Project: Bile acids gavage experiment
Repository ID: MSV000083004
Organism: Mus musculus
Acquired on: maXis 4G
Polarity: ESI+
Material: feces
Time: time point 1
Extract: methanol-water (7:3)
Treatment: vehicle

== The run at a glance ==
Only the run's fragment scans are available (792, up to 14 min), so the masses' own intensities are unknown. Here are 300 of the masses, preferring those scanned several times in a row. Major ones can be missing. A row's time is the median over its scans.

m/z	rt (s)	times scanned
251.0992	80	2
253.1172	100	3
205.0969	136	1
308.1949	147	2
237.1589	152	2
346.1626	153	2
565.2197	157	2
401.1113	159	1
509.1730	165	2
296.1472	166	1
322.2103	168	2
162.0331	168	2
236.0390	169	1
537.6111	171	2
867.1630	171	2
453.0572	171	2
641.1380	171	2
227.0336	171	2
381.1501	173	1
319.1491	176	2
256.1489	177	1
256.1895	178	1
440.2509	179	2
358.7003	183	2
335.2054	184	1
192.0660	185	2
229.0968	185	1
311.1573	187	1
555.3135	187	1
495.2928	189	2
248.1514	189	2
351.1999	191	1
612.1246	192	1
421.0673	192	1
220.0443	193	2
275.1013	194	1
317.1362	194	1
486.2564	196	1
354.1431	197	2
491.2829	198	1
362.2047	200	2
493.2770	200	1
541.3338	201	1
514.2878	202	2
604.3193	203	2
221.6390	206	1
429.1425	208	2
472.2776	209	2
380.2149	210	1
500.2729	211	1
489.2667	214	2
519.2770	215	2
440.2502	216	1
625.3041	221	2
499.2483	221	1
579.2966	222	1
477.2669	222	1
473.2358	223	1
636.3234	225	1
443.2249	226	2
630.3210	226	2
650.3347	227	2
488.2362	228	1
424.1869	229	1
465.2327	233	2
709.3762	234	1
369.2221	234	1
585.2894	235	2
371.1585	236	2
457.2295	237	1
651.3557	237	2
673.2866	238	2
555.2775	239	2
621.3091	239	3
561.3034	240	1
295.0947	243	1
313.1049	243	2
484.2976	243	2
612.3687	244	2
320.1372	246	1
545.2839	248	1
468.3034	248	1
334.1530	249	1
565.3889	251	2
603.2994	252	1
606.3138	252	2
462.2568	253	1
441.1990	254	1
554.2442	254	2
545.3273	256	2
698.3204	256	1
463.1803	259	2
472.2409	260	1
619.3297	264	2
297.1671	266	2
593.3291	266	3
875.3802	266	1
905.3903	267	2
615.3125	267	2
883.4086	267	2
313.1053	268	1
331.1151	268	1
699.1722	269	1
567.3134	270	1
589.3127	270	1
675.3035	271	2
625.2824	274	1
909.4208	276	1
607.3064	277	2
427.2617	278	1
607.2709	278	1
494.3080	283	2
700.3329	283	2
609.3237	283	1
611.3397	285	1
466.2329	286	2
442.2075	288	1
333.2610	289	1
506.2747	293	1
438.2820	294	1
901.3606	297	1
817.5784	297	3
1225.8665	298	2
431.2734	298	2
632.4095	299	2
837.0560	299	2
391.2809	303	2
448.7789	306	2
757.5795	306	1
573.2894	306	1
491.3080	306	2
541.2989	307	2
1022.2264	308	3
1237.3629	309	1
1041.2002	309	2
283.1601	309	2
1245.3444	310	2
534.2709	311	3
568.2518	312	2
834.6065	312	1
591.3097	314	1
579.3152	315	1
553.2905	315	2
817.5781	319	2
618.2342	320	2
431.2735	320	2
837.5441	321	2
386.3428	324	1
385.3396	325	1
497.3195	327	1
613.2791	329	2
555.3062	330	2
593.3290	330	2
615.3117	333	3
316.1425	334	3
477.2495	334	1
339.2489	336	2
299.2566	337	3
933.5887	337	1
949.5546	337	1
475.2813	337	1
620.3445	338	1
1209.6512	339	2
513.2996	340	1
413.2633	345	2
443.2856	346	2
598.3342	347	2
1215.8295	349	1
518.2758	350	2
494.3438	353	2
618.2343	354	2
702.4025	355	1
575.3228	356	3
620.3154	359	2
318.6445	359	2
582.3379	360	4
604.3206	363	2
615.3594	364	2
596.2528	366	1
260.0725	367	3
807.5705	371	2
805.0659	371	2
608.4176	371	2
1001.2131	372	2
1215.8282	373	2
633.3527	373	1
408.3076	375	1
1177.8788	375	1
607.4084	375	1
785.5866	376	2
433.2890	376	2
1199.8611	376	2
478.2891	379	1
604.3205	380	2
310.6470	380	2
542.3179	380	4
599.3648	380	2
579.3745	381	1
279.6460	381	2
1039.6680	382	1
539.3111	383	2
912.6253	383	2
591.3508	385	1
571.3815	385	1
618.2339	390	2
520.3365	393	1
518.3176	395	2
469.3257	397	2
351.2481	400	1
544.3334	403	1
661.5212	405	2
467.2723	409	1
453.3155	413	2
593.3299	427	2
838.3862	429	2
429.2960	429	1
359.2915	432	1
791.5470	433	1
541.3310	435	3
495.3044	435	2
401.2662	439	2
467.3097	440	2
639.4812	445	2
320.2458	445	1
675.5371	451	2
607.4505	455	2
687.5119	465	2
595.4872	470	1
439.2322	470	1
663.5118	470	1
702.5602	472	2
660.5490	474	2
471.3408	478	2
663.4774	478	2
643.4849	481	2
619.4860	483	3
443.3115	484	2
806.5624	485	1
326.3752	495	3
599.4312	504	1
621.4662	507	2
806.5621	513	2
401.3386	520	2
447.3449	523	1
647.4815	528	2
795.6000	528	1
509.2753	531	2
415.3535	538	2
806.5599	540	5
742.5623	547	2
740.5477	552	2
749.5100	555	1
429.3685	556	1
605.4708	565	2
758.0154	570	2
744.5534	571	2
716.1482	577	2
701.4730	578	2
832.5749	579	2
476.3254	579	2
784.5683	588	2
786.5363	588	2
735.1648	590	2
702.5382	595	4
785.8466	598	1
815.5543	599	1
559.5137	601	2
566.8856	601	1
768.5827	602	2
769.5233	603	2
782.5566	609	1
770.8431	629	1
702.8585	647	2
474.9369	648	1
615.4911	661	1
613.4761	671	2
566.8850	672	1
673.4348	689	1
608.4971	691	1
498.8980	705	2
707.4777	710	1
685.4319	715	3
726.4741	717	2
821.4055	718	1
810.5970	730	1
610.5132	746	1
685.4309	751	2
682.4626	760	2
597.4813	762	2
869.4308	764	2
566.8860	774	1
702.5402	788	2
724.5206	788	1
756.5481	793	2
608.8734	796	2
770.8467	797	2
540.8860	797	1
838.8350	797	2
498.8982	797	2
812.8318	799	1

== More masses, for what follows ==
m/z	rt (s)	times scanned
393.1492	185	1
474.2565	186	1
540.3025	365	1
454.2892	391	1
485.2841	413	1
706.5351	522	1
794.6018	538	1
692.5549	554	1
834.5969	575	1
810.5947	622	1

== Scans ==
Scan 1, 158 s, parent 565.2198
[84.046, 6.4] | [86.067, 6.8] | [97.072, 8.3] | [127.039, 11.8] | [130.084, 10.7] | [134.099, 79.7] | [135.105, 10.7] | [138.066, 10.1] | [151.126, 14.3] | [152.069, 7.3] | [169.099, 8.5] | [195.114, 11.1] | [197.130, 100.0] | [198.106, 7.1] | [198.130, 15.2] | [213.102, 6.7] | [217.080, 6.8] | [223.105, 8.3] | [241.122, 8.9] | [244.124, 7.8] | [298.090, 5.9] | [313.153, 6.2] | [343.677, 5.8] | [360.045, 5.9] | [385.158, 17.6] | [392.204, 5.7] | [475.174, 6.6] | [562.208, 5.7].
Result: [M+H]+ of C28H29F5N4O3; a weak lead is CNC(Cc1ccccc1)C(=O)N1CCCC1C(=O)NC(Cc1c[nH]c2ccccc12)C(=O)C(F)(F)C(F)(F)F or something close to it. This scan alone may not settle the call.
Assigned peaks:
- 360.045 = C19H7F5NO+
- 298.090 = C17H13FNO3+
- 198.106 = C6H14F2N3O2+
- 169.099 = C5H14FN2O3+
- 152.069 = C6H9F3N+
- 138.066 = C6H8N3O+
- 127.039 = C6H7O3+
- 84.046 = C4H6NO+

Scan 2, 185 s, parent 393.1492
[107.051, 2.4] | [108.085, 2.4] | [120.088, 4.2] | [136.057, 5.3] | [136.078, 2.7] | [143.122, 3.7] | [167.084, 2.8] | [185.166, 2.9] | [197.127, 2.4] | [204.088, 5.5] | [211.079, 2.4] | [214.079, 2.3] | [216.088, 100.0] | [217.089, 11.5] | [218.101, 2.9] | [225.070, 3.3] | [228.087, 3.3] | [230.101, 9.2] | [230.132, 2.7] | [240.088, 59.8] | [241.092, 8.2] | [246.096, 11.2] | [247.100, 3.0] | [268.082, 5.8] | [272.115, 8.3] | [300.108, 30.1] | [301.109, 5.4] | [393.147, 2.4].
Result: [M+H]+ of C16H20N6O6; best candidate, uncertain: COC(=O)NC(C(=O)OC)C(O)Cc1c(C)nc2n(C)c3nc[nH]c3c(=O)n12.
Assigned peaks:
- 300.108 = C14H14N5O3+ (C2H7NO3 lost)
Structure candidates for C16H20N6O6 [M+H]+, most likely first:
- COC(=O)NC(C(=O)OC)C(O)Cc1c(C)nc2n(C)c3nc[nH]c3c(=O)n12 0.63
- COC(=O)NC(CC(O)c1c(C)nc2n(C)c3nc[nH]c3c(=O)n12)C(=O)OC (in silico) 0.03
- something else 0.34

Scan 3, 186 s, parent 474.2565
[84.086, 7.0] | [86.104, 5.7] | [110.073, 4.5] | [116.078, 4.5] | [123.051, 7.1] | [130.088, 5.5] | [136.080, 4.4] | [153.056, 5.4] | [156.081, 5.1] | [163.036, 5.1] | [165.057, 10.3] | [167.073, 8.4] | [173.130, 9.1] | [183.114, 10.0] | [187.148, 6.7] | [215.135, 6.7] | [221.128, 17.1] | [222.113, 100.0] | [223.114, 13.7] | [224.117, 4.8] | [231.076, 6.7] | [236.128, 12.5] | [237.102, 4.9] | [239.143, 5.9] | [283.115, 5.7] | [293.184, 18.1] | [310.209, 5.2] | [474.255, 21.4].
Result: [M+H]+ of C25H35N3O6; a weak lead is Di-dihydrocaffeoyl spermidine, O=C(CCc1ccc(O)c(O)c1)NCCCCNCCCNC(=O)CCc1ccc(O)c(O)c1 or something close to it.
Assigned peaks:
- 474.255 = C25H36N3O6+ (precursor)
- 239.143 = C17H19O+
- 237.102 = C15H13N2O+
- 236.128 = C13H18NO3+
- 231.076 = C12H11N2O3+
- 222.113 = C12H16NO3+
- 221.128 = C12H17N2O2+
- 187.148 = C14H19+
- 183.114 = C9H15N2O2+
- 173.130 = C8H17N2O2+
- 165.057 = C12H7N+•
- 163.036 = C4H7N2O5+
- 156.081 = C11H10N+
- 130.088 = C6H12NO2+
Structure candidates for C25H35N3O6 [M+H]+, most likely first:
- Di-dihydrocaffeoyl spermidine, O=C(CCc1ccc(O)c(O)c1)NCCCCNCCCNC(=O)CCc1ccc(O)c(O)c1 0.32
- NCCCN(CCCCNC(=O)CCc1ccc(O)c(O)c1)C(=O)CCc1ccc(O)c(O)c1 0.06
- NCCCCN(CCCNC(=O)CCc1ccc(O)c(O)c1)C(=O)CCc1ccc(O)c(O)c1 0.04
- something else 0.58

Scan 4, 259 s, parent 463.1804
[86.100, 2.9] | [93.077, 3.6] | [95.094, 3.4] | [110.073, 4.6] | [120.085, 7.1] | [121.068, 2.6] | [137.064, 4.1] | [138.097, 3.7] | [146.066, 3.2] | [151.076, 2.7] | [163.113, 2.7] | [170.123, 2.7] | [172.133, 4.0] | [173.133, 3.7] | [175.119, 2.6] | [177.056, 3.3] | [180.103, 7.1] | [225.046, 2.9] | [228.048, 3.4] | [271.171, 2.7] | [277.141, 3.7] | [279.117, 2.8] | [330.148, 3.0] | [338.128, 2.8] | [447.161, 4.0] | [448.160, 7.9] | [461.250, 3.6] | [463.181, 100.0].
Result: Likely Diferuloyl putrescine, COc1cc(C=CC(=O)NCCCCNC(=O)C=Cc2ccc(O)c(OC)c2)ccc1O (C24H28N2O6, [M+Na]+). Class: Cinnamic acids and derivatives. Another ion of the same compound would help confirm this.
Assigned peaks:
- 463.181 = C24H28N2NaO6+ (precursor)
- 448.160 = C23H25N2NaO6+•
- 279.117 = C22H15+
- 271.171 = C18H23O2+ (C6H5N2NaO4 lost)
- 228.048 = C7H11NNaO6+
- 180.103 = C10H14NO2+
- 177.056 = C10H9O3+ feruloyl acylium
- 173.133 = C13H17+
- 172.133 = C9H18NO2+
- 151.076 = C9H11O2+ from *C=Cc1ccc(O)c(OC)c1

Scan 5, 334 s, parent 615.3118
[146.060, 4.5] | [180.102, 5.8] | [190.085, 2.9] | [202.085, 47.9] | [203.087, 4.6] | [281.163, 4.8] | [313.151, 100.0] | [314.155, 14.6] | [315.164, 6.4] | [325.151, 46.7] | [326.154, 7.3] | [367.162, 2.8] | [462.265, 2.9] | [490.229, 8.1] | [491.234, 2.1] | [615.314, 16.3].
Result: Likely Urobilinogen, CCC1=C(C)C(Cc2[nH]c(Cc3[nH]c(CC4NC(=O)C(C)=C4CC)c(C)c3CCC(=O)O)c(CCC(=O)O)c2C)NC1=O (C33H44N4O6, [M+Na]+).
Assigned peaks:
- 615.314 = C33H44N4NaO6+ (precursor)
- 490.229 = C26H33N3NaO5+ (C7H11NO lost)
- 315.164 = C11H24N4NaO5+
- 202.085 = C10H13NNaO2+
- 180.102 = C10H14NO2+
- 146.060 = C9H8NO+
Structure candidates for C33H44N4O6 [M+Na]+, most likely first:
- Urobilinogen, CCC1=C(C)C(Cc2[nH]c(Cc3[nH]c(CC4NC(=O)C(C)=C4CC)c(C)c3CCC(=O)O)c(CCC(=O)O)c2C)NC1=O 0.72
- CCC1=C(C)C(Cc2[nH]c(Cc3[nH]c(CC4NC(=O)C(CC)=C4C)c(C)c3CCC(=O)O)c(CCC(=O)O)c2C)NC1=O 0.08
- something else 0.20

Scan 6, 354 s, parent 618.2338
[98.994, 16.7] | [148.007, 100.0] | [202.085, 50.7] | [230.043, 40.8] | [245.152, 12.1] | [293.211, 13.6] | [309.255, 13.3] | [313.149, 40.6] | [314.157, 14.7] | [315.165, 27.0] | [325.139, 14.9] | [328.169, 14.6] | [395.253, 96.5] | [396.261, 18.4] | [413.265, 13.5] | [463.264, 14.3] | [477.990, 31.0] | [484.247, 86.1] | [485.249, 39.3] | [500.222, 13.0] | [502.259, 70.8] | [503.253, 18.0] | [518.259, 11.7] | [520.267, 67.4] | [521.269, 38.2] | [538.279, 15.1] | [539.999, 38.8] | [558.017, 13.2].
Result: [M+Na]+ of C26H45NO10S2; a weak lead is 3-Sulfocholyltaurine, CC(CCC(=O)NCCS(=O)(=O)O)C1CCC2C3C(O)CC4CC(OS(=O)(=O)O)CCC4(C)C3CC(O)C12C or something close to it. Class: Steroids and steroid derivatives.
Assigned peaks:
- 538.279 = C26H45NNaO7S+ (SO3 lost)
- 521.269 = C24H43NO9S+•
- 413.265 = C24H38NaO4+
- 202.085 = C10H13NNaO2+
- 148.007 = C4H6NO3S+
Structure candidates for C26H45NO10S2 [M+Na]+, most likely first:
- 3-Sulfocholyltaurine, CC(CCC(=O)NCCS(=O)(=O)O)C1CCC2C3C(O)CC4CC(OS(=O)(=O)O)CCC4(C)C3CC(O)C12C 0.19
- CC(CCC(=O)NCCS(=O)(=O)O)C1C(O)CC2C3C(O)CC4CC(OS(=O)(=O)O)CCC4(C)C3CCC21C (in silico) 0.05
- CC(CCC(=O)NCCS(=O)(=O)O)C1CCC2C3C(OS(=O)(=O)O)CC4CC(O)CCC4(C)C3CC(O)C12C 0.04
- something else 0.72

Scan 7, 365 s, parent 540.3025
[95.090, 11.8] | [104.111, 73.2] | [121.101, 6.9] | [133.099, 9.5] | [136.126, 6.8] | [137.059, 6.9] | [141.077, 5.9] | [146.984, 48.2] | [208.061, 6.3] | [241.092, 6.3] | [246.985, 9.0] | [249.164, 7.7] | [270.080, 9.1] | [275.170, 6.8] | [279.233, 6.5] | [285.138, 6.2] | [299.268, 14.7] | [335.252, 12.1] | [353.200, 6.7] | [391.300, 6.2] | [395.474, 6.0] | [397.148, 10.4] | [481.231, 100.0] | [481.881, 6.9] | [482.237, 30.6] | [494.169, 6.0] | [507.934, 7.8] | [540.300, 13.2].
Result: A weak lead: LPC 18:3, C26H48NO7P, [M+Na]+.
Assigned peaks:
- 481.231 = C23H39NaO7P+ (C3H9N lost)
- 279.233 = C18H31O2+
- 208.061 = C10H10NO4+
- 146.984 = C4H4O4P+
- 137.059 = C6H10NaO2+
- 121.101 = C9H13+

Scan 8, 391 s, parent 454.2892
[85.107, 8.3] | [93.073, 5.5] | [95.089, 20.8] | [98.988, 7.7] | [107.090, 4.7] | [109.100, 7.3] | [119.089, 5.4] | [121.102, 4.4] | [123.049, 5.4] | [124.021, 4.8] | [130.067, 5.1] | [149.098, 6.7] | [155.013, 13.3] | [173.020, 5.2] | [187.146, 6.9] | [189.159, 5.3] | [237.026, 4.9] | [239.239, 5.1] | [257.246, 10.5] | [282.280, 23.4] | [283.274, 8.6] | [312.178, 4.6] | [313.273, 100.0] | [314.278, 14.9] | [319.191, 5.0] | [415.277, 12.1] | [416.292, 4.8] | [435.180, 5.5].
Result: Fragments are those of a lysophosphatidylethanolamine. Mass fits LPE 16:0, C21H44NO7P, as [M+H]+.
Assigned peaks:
- 313.273 = C19H37O3+ (C2H8NO4P lost)
- 282.280 = C18H36NO+ (C3H9O6P lost)
- 239.239 = C16H31O+
- 121.102 = C9H13+

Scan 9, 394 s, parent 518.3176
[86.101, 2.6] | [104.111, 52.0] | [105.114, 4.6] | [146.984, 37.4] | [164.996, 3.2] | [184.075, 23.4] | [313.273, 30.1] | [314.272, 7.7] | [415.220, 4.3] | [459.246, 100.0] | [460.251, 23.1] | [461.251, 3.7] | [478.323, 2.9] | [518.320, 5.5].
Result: Lipid LPC 16:0 (C24H50NO7P, [M+Na]+); chains and positions are not fixed.
Assigned peaks:
- 518.320 = C24H50NNaO7P+ (precursor)
- 459.246 = C21H41NaO7P+ (C3H9N lost)
- 415.220 = C19H37NaO6P+ (C5H13NO lost)
- 313.273 = C19H37O3+
- 146.984 = C4H4O4P+

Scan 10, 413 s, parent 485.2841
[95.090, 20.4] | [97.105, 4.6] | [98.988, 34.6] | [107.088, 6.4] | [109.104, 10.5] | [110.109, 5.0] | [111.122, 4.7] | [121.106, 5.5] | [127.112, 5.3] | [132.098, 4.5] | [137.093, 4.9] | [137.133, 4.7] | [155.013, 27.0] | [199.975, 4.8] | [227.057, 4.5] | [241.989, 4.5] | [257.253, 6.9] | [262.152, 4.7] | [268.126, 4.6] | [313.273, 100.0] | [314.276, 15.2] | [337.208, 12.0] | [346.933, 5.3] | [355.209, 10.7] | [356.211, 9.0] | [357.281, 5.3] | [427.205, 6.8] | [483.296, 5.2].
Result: Probably LPG 16:0, C22H45O9P, as [M+H]+.
Assigned peaks:
- 355.209 = C19H31O6+
- 313.273 = C19H37O3+ (C3H9O6P lost)
- 137.133 = C10H17+
- 127.112 = C8H15O+

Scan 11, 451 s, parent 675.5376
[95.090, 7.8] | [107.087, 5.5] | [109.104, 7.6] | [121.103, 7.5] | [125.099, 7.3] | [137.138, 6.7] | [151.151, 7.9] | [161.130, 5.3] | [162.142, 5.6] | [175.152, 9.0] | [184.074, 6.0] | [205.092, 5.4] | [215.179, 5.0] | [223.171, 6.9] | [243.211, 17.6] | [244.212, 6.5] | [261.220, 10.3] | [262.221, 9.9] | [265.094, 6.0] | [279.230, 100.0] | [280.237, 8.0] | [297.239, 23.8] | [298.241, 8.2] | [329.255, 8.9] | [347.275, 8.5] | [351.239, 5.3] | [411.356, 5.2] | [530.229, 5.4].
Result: A weak lead: SM 32:1;O2, C37H75N2O6P, [M+H]+. This scan alone may not settle the call.
Assigned peaks:
- 411.356 = C24H47N2O3+
- 351.239 = C16H36N2O4P+
- 347.275 = C26H35+
- 265.094 = C9H18N2O5P+
- 243.211 = C18H27+
- 223.171 = C14H23O2+
- 215.179 = C16H23+
- 184.074 = C5H15NO4P+
- 161.130 = C7H17N2O2+
- 121.103 = C9H13+
- 107.087 = C8H11+

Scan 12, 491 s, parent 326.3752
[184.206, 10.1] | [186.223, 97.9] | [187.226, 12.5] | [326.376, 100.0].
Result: [M]+ of C22H48N: Didecyl-dimethylammonium, CCCCCCCCCC[N+](C)(C)CCCCCCCCCC, or an isomer much like it. Class: Organonitrogen compounds.
Assigned peaks:
- 326.376 = C22H48N+ (precursor)
- 186.223 = C12H28N+ (C10H20 lost)
- 184.206 = C12H26N+ (C10H22 lost)

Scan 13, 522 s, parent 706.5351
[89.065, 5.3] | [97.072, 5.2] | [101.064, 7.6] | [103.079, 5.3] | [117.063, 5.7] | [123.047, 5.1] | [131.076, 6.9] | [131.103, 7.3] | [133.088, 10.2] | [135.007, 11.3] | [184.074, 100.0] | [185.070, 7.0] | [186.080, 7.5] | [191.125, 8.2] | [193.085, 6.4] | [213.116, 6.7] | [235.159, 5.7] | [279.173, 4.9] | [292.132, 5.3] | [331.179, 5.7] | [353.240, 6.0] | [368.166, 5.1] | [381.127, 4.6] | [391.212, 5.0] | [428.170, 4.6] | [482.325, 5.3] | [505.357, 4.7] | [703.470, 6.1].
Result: [M+H]+ of PC 30:0, C38H76NO8P (rule-based lipid annotation).
Assigned peaks:
- 482.325 = C23H49NO7P+
- 193.085 = C11H13O3+
- 184.074 = C5H15NO4P+

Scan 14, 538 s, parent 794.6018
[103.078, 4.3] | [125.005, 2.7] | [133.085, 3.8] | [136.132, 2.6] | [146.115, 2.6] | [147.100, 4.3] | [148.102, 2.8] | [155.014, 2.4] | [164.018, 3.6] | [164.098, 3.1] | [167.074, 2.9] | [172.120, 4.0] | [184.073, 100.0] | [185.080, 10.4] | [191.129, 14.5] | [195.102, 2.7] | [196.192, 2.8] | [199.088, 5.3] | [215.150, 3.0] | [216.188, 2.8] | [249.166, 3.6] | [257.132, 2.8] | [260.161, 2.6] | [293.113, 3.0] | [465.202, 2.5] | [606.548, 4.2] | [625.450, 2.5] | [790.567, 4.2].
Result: ether phosphatidylcholine; PC O-38:5; C46H84NO7P; [M+H]+.
Assigned peaks:
- 606.548 = C38H72NO4+ (C8H13O3P lost)
- 191.129 = C9H19O4+
- 185.080 = C9H13O4+
- 184.073 = C5H15NO4P+

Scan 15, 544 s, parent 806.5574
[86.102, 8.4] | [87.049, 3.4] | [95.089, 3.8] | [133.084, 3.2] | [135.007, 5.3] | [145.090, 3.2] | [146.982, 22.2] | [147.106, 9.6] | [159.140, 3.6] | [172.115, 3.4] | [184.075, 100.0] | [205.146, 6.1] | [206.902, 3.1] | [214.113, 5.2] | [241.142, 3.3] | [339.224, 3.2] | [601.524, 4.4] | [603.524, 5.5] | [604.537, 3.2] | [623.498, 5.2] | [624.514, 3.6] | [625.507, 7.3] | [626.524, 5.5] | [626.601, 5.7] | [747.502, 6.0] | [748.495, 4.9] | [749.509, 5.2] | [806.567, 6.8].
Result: Probably PC 38:6, C46H80NO8P, as [M+H]+. This scan alone may not settle the call.
Assigned peaks:
- 806.567 = C46H81NO8P+ (precursor)
- 749.509 = C43H74O8P+ (C3H7N lost)
- 748.495 = C42H71NO8P+ (C4H10 lost)
- 747.502 = C43H72O8P+ (C3H9N lost)
- 626.524 = C37H73NO4P+ (C9H8O4 lost)

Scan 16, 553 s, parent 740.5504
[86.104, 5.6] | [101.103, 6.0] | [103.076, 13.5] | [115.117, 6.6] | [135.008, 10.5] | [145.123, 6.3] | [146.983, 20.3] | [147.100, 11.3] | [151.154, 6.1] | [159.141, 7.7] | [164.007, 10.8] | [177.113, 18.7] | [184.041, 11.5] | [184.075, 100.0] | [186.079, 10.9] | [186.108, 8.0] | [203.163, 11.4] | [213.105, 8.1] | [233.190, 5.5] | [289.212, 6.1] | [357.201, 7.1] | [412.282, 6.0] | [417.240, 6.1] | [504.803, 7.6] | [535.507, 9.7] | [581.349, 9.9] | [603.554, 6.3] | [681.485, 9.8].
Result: A weak lead: PC O-34:4, C42H78NO7P, [M+H]+.
Assigned peaks:
- 681.485 = C39H70O7P+ (C3H9N lost)
- 535.507 = C35H67O3+
- 417.240 = C21H38O6P+
- 412.282 = C19H43NO6P+
- 233.190 = C16H25O+
- 203.163 = C11H23O3+
- 184.041 = C11H6NO2+
- 145.123 = C8H17O2+
- 103.076 = C5H11O2+

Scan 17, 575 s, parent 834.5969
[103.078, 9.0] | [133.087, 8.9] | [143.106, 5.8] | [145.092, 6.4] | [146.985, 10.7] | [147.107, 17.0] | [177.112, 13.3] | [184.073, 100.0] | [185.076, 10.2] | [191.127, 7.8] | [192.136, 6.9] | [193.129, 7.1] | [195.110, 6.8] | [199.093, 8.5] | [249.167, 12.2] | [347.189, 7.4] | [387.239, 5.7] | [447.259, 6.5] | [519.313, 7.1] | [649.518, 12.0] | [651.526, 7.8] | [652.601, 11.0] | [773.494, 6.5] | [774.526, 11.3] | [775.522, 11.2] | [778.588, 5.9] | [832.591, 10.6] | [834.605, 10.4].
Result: Probably PC 40:6, C48H84NO8P, as [M+H]+.
Assigned peaks:
- 834.605 = C48H85NO8P+ (precursor)
- 774.526 = C45H75O8P+•
- 191.127 = C9H19O4+
- 184.073 = C5H15NO4P+
- 146.985 = C4H4O4P+
- 143.106 = C8H15O2+

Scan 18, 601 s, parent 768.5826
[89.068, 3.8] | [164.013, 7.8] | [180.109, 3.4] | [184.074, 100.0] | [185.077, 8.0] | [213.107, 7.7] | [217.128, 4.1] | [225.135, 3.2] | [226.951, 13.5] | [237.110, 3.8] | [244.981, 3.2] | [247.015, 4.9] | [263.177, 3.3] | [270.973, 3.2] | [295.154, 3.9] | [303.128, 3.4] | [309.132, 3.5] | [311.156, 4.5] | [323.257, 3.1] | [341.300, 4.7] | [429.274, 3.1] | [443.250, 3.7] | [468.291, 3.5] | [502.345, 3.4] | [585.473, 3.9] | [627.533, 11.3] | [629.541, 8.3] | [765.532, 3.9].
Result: Level 3: PC O-36:4 | C44H82NO7P | [M+H]+.
Assigned peaks:
- 627.533 = C41H71O4+
- 247.015 = C12H8O4P+
- 184.074 = C5H15NO4P+

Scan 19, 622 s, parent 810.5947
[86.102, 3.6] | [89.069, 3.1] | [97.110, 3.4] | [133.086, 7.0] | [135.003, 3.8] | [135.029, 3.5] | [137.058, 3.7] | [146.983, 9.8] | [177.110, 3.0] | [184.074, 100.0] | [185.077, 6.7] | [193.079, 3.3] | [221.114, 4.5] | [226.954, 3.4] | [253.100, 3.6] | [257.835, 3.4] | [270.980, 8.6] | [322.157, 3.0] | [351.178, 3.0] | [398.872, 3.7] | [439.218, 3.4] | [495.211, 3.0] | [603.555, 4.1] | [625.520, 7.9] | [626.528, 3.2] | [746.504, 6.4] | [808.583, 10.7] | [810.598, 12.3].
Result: Probably PC 38:4, C46H84NO8P, as [M+H]+.
Assigned peaks:
- 810.598 = C46H85NO8P+ (precursor)
- 184.074 = C5H15NO4P+
- 146.983 = C4H4O4P+

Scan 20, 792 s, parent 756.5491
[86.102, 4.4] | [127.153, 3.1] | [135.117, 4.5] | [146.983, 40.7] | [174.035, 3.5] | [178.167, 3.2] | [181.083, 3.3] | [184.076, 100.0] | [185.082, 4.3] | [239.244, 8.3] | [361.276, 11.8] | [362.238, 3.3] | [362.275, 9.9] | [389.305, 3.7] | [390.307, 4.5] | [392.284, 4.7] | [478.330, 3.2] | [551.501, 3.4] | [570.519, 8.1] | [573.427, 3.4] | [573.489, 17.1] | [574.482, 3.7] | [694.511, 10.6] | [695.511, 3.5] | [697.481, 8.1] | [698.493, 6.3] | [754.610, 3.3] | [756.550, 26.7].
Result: Probably PC 34:3, C42H78NO8P, as [M+H]+.
Assigned peaks:
- 756.550 = C42H79NO8P+ (precursor)
- 697.481 = C39H70O8P+ (C3H9N lost)
- 573.489 = C37H65O4+ (C5H14NO4P lost)
- 361.276 = C23H37O3+
- 185.082 = C9H13O4+
- 184.076 = C12H10NO+
- 135.117 = C10H15+

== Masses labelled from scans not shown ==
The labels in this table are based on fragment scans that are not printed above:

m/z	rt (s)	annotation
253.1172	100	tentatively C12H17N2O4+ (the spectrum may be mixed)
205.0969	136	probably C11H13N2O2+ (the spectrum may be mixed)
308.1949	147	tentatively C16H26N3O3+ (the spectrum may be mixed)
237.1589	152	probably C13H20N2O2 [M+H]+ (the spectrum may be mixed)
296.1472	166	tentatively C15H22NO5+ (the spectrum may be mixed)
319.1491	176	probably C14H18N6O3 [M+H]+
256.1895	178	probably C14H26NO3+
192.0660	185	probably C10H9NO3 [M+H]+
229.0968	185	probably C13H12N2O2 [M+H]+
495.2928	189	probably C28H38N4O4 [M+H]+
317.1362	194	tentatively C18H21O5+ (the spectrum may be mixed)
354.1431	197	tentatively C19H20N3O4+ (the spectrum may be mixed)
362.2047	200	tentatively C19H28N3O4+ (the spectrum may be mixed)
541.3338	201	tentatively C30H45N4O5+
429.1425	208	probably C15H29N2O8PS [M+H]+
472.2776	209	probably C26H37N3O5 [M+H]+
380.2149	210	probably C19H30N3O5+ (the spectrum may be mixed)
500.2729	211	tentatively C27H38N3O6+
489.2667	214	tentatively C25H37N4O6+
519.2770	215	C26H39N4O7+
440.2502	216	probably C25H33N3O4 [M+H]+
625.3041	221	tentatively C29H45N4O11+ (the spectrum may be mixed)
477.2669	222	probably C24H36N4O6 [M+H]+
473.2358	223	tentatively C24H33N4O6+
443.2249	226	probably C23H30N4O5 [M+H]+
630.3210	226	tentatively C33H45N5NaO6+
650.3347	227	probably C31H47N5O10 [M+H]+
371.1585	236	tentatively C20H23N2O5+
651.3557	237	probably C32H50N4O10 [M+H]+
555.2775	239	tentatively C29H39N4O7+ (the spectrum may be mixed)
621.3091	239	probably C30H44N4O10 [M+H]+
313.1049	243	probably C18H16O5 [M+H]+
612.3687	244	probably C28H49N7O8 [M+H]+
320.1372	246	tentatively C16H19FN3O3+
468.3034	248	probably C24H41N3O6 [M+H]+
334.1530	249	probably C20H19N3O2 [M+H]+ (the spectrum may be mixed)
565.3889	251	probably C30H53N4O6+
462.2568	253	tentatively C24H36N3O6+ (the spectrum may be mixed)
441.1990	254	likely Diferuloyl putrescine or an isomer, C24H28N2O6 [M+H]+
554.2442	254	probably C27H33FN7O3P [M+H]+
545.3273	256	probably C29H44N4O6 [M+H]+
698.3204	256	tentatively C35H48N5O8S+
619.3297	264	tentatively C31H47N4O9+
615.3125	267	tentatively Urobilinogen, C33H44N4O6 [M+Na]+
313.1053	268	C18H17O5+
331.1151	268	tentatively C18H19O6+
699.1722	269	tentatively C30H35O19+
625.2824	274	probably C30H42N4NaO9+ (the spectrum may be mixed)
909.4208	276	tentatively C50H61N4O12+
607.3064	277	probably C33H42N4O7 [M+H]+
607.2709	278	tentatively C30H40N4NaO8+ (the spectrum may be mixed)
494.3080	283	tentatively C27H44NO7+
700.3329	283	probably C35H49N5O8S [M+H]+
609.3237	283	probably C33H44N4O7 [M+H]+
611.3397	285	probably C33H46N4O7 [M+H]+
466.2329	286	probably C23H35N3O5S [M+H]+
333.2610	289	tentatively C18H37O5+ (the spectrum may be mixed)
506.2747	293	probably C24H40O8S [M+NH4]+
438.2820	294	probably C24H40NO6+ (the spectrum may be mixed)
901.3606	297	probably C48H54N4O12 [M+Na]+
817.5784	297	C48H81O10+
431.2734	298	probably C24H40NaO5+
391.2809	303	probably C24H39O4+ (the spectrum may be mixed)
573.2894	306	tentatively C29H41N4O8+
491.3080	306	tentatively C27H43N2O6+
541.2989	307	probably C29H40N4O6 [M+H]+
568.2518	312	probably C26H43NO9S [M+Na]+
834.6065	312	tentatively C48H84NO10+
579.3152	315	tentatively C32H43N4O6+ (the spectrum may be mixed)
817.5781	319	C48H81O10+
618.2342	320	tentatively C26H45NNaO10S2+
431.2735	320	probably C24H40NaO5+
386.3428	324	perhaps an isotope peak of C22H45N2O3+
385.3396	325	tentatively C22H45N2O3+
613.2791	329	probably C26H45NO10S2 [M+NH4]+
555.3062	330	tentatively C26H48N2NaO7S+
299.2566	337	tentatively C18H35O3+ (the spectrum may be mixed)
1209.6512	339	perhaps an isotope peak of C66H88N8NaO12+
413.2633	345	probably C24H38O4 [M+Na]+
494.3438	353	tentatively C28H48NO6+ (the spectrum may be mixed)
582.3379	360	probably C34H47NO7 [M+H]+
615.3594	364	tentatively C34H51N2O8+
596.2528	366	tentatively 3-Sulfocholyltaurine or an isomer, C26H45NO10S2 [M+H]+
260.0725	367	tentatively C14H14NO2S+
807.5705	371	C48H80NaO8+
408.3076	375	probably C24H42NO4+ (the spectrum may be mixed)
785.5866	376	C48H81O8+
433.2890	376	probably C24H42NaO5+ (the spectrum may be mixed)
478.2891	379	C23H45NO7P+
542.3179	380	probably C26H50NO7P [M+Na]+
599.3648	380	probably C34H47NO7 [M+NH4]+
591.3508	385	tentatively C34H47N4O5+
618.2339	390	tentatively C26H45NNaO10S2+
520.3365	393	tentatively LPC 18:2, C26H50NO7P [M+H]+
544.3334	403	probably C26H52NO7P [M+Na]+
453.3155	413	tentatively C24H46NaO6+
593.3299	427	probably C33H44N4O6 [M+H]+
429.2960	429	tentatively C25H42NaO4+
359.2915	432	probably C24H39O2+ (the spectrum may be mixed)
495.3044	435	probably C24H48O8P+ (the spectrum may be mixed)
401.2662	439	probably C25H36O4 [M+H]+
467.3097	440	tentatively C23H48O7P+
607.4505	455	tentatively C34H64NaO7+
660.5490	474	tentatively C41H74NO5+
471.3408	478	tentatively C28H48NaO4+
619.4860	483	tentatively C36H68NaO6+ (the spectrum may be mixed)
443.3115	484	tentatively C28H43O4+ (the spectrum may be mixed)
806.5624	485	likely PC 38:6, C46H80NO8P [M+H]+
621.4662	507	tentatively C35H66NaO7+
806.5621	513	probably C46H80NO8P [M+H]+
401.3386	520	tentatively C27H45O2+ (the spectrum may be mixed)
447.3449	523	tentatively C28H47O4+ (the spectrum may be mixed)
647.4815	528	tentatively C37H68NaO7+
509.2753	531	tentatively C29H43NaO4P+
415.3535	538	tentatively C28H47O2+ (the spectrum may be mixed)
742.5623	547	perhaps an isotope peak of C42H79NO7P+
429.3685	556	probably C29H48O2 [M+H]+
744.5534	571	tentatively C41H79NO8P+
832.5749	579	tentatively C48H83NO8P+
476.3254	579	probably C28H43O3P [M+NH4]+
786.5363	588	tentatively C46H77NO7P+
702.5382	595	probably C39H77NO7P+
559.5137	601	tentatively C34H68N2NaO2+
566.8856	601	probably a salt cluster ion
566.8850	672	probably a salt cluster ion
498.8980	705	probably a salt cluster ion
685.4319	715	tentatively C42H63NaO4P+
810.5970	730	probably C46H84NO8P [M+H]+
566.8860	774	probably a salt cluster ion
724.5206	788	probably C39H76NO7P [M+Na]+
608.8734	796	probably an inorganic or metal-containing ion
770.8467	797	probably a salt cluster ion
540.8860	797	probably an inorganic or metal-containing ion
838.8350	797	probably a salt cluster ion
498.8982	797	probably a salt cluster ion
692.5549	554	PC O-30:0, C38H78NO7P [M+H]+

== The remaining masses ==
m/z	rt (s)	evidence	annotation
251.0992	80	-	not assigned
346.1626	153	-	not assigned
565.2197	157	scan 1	tentatively CNC(Cc1ccccc1)C(=O)N1CCCC1C(=O)NC(Cc1c[nH]c2ccccc12)C(=O)C(F)(F)C(F)(F)F or an isomer, C28H29F5N4O3 [M+H]+
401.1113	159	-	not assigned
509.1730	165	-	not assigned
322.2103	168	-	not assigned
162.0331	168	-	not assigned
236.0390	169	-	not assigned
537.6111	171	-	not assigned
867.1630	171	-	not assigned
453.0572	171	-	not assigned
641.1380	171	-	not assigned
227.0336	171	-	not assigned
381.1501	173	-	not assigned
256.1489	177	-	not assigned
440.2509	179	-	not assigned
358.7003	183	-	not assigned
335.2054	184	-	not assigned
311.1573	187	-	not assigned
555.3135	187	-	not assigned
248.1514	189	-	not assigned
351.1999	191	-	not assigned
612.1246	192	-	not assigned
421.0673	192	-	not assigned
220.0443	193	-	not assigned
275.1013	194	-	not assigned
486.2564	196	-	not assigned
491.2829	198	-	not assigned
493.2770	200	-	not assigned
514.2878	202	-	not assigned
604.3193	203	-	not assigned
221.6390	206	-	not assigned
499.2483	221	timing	probably [M+Na]+ of the molecule that gives 477.2669 (C24H36N4O6)
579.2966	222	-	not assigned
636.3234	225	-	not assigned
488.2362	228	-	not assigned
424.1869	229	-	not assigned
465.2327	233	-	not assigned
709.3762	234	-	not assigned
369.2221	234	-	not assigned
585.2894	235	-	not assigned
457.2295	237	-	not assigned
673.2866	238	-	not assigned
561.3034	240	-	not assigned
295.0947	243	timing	probably [M+H-H2O]+ of the molecule that gives 313.1049 (C18H16O5)
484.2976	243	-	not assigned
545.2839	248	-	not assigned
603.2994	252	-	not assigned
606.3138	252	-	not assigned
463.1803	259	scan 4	likely Diferuloyl putrescine, C24H28N2O6 [M+Na]+
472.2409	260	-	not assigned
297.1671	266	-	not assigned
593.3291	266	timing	probably [M+H]+ of the molecule that gives 615.3125 (tentatively Urobilinogen)
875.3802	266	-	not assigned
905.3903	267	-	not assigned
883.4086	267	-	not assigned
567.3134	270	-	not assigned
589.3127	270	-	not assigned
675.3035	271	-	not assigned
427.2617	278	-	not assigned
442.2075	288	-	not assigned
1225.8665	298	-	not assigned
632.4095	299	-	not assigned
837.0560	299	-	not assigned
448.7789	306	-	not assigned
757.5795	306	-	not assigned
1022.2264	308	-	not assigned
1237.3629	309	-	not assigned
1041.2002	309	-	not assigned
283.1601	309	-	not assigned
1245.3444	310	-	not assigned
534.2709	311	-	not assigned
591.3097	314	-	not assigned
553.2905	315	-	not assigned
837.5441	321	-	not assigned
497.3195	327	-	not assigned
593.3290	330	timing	probably [M+H]+ of the molecule that gives 615.3117 (likely Urobilinogen)
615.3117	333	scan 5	likely Urobilinogen, C33H44N4O6 [M+Na]+
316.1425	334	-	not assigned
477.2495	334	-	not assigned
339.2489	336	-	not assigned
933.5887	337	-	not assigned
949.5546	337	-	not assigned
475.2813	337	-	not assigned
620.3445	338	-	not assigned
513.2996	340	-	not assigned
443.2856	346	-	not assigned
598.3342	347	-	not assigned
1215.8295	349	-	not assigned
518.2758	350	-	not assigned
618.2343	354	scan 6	tentatively 3-Sulfocholyltaurine or an isomer, C26H45NO10S2 [M+Na]+
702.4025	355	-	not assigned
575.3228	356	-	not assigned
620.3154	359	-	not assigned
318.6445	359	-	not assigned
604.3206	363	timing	probably [M+Na]+ of the molecule that gives 582.3379 (C34H47NO7)
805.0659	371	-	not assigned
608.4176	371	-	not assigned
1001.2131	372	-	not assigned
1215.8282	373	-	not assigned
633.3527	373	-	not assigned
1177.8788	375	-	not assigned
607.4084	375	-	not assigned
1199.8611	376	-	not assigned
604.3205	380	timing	probably [M+Na]+ of the molecule that gives 599.3648 (C34H47NO7)
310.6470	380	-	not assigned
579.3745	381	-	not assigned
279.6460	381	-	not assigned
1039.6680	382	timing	probably [2M+H]+ of the molecule that gives 542.3179 (C26H50NO7P)
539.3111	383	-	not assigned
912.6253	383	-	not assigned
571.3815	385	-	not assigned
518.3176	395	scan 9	LPC 16:0, C24H50NO7P [M+Na]+
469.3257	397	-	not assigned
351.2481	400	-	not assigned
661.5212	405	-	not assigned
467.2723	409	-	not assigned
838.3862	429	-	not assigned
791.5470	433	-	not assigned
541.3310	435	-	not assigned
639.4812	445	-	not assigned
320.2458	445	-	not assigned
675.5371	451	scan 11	tentatively SM 32:1;O2, C37H75N2O6P [M+H]+
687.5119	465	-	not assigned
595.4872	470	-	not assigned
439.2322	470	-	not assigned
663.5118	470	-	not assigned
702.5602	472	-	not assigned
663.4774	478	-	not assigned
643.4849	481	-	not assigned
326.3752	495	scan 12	Didecyl-dimethylammonium or an isomer, C22H48N [M]+, usually a lab contaminant
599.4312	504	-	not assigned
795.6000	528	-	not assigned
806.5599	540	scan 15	likely PC 38:6, C46H80NO8P [M+H]+
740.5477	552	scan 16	tentatively PC O-34:4, C42H78NO7P [M+H]+
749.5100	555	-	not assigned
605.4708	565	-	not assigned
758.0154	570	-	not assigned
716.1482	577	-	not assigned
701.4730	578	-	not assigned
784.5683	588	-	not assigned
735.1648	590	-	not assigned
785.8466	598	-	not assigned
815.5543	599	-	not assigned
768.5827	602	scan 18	PC O-36:4, C44H82NO7P [M+H]+
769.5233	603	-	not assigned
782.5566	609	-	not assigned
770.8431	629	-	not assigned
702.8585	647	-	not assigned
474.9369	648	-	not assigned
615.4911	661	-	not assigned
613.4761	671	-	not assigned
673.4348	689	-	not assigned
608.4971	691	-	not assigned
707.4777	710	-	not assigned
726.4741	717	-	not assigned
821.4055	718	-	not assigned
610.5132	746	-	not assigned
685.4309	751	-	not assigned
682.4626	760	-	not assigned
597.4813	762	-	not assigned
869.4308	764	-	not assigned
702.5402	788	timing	probably [M+H]+ of the molecule that gives 724.5206 (C39H76NO7P)
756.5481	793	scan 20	likely PC 34:3, C42H78NO8P [M+H]+
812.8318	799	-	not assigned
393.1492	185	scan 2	tentatively COC(=O)NC(C(=O)OC)C(O)Cc1c(C)nc2n(C)c3nc[nH]c3c(=O)n12, C16H20N6O6 [M+H]+
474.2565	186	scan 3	tentatively Di-dihydrocaffeoyl spermidine or an isomer, C25H35N3O6 [M+H]+
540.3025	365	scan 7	tentatively LPC 18:3, C26H48NO7P [M+Na]+
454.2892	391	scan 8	LPE 16:0, C21H44NO7P [M+H]+
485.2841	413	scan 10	likely LPG 16:0, C22H45O9P [M+H]+
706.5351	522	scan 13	PC 30:0, C38H76NO8P [M+H]+
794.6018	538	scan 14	PC O-38:5, C46H84NO7P [M+H]+
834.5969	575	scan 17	likely PC 40:6, C48H84NO8P [M+H]+
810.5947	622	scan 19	likely PC 38:4, C46H84NO8P [M+H]+

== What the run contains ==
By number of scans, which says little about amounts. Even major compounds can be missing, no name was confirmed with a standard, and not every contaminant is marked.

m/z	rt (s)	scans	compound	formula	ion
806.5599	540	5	likely PC 38:6	C46H80NO8P	[M+H]+
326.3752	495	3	Didecyl-dimethylammonium or an isomer, usually a lab contaminant	C22H48N	[M]+
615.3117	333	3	likely Urobilinogen	C33H44N4O6	[M+Na]+
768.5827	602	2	PC O-36:4	C44H82NO7P	[M+H]+
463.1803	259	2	likely Diferuloyl putrescine	C24H28N2O6	[M+Na]+
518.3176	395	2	LPC 16:0	C24H50NO7P	[M+Na]+
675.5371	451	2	tentatively SM 32:1;O2	C37H75N2O6P	[M+H]+
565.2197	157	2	tentatively CNC(Cc1ccccc1)C(=O)N1CCCC1C(=O)NC(Cc1c[nH]c2ccccc12)C(=O)C(F)(F)C(F)(F)F or an isomer	C28H29F5N4O3	[M+H]+
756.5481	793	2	likely PC 34:3	C42H78NO8P	[M+H]+
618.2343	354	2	tentatively 3-Sulfocholyltaurine or an isomer	C26H45NO10S2	[M+Na]+
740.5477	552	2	tentatively PC O-34:4	C42H78NO7P	[M+H]+
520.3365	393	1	tentatively LPC 18:2	C26H50NO7P	[M+H]+
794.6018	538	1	PC O-38:5	C46H84NO7P	[M+H]+
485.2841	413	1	likely LPG 16:0	C22H45O9P	[M+H]+
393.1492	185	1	tentatively COC(=O)NC(C(=O)OC)C(O)Cc1c(C)nc2n(C)c3nc[nH]c3c(=O)n12	C16H20N6O6	[M+H]+
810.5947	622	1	likely PC 38:4	C46H84NO8P	[M+H]+
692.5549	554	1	PC O-30:0	C38H78NO7P	[M+H]+
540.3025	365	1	tentatively LPC 18:3	C26H48NO7P	[M+Na]+
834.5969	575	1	likely PC 40:6	C48H84NO8P	[M+H]+
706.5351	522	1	PC 30:0	C38H76NO8P	[M+H]+
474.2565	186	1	tentatively Di-dihydrocaffeoyl spermidine or an isomer	C25H35N3O6	[M+H]+
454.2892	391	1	LPE 16:0	C21H44NO7P	[M+H]+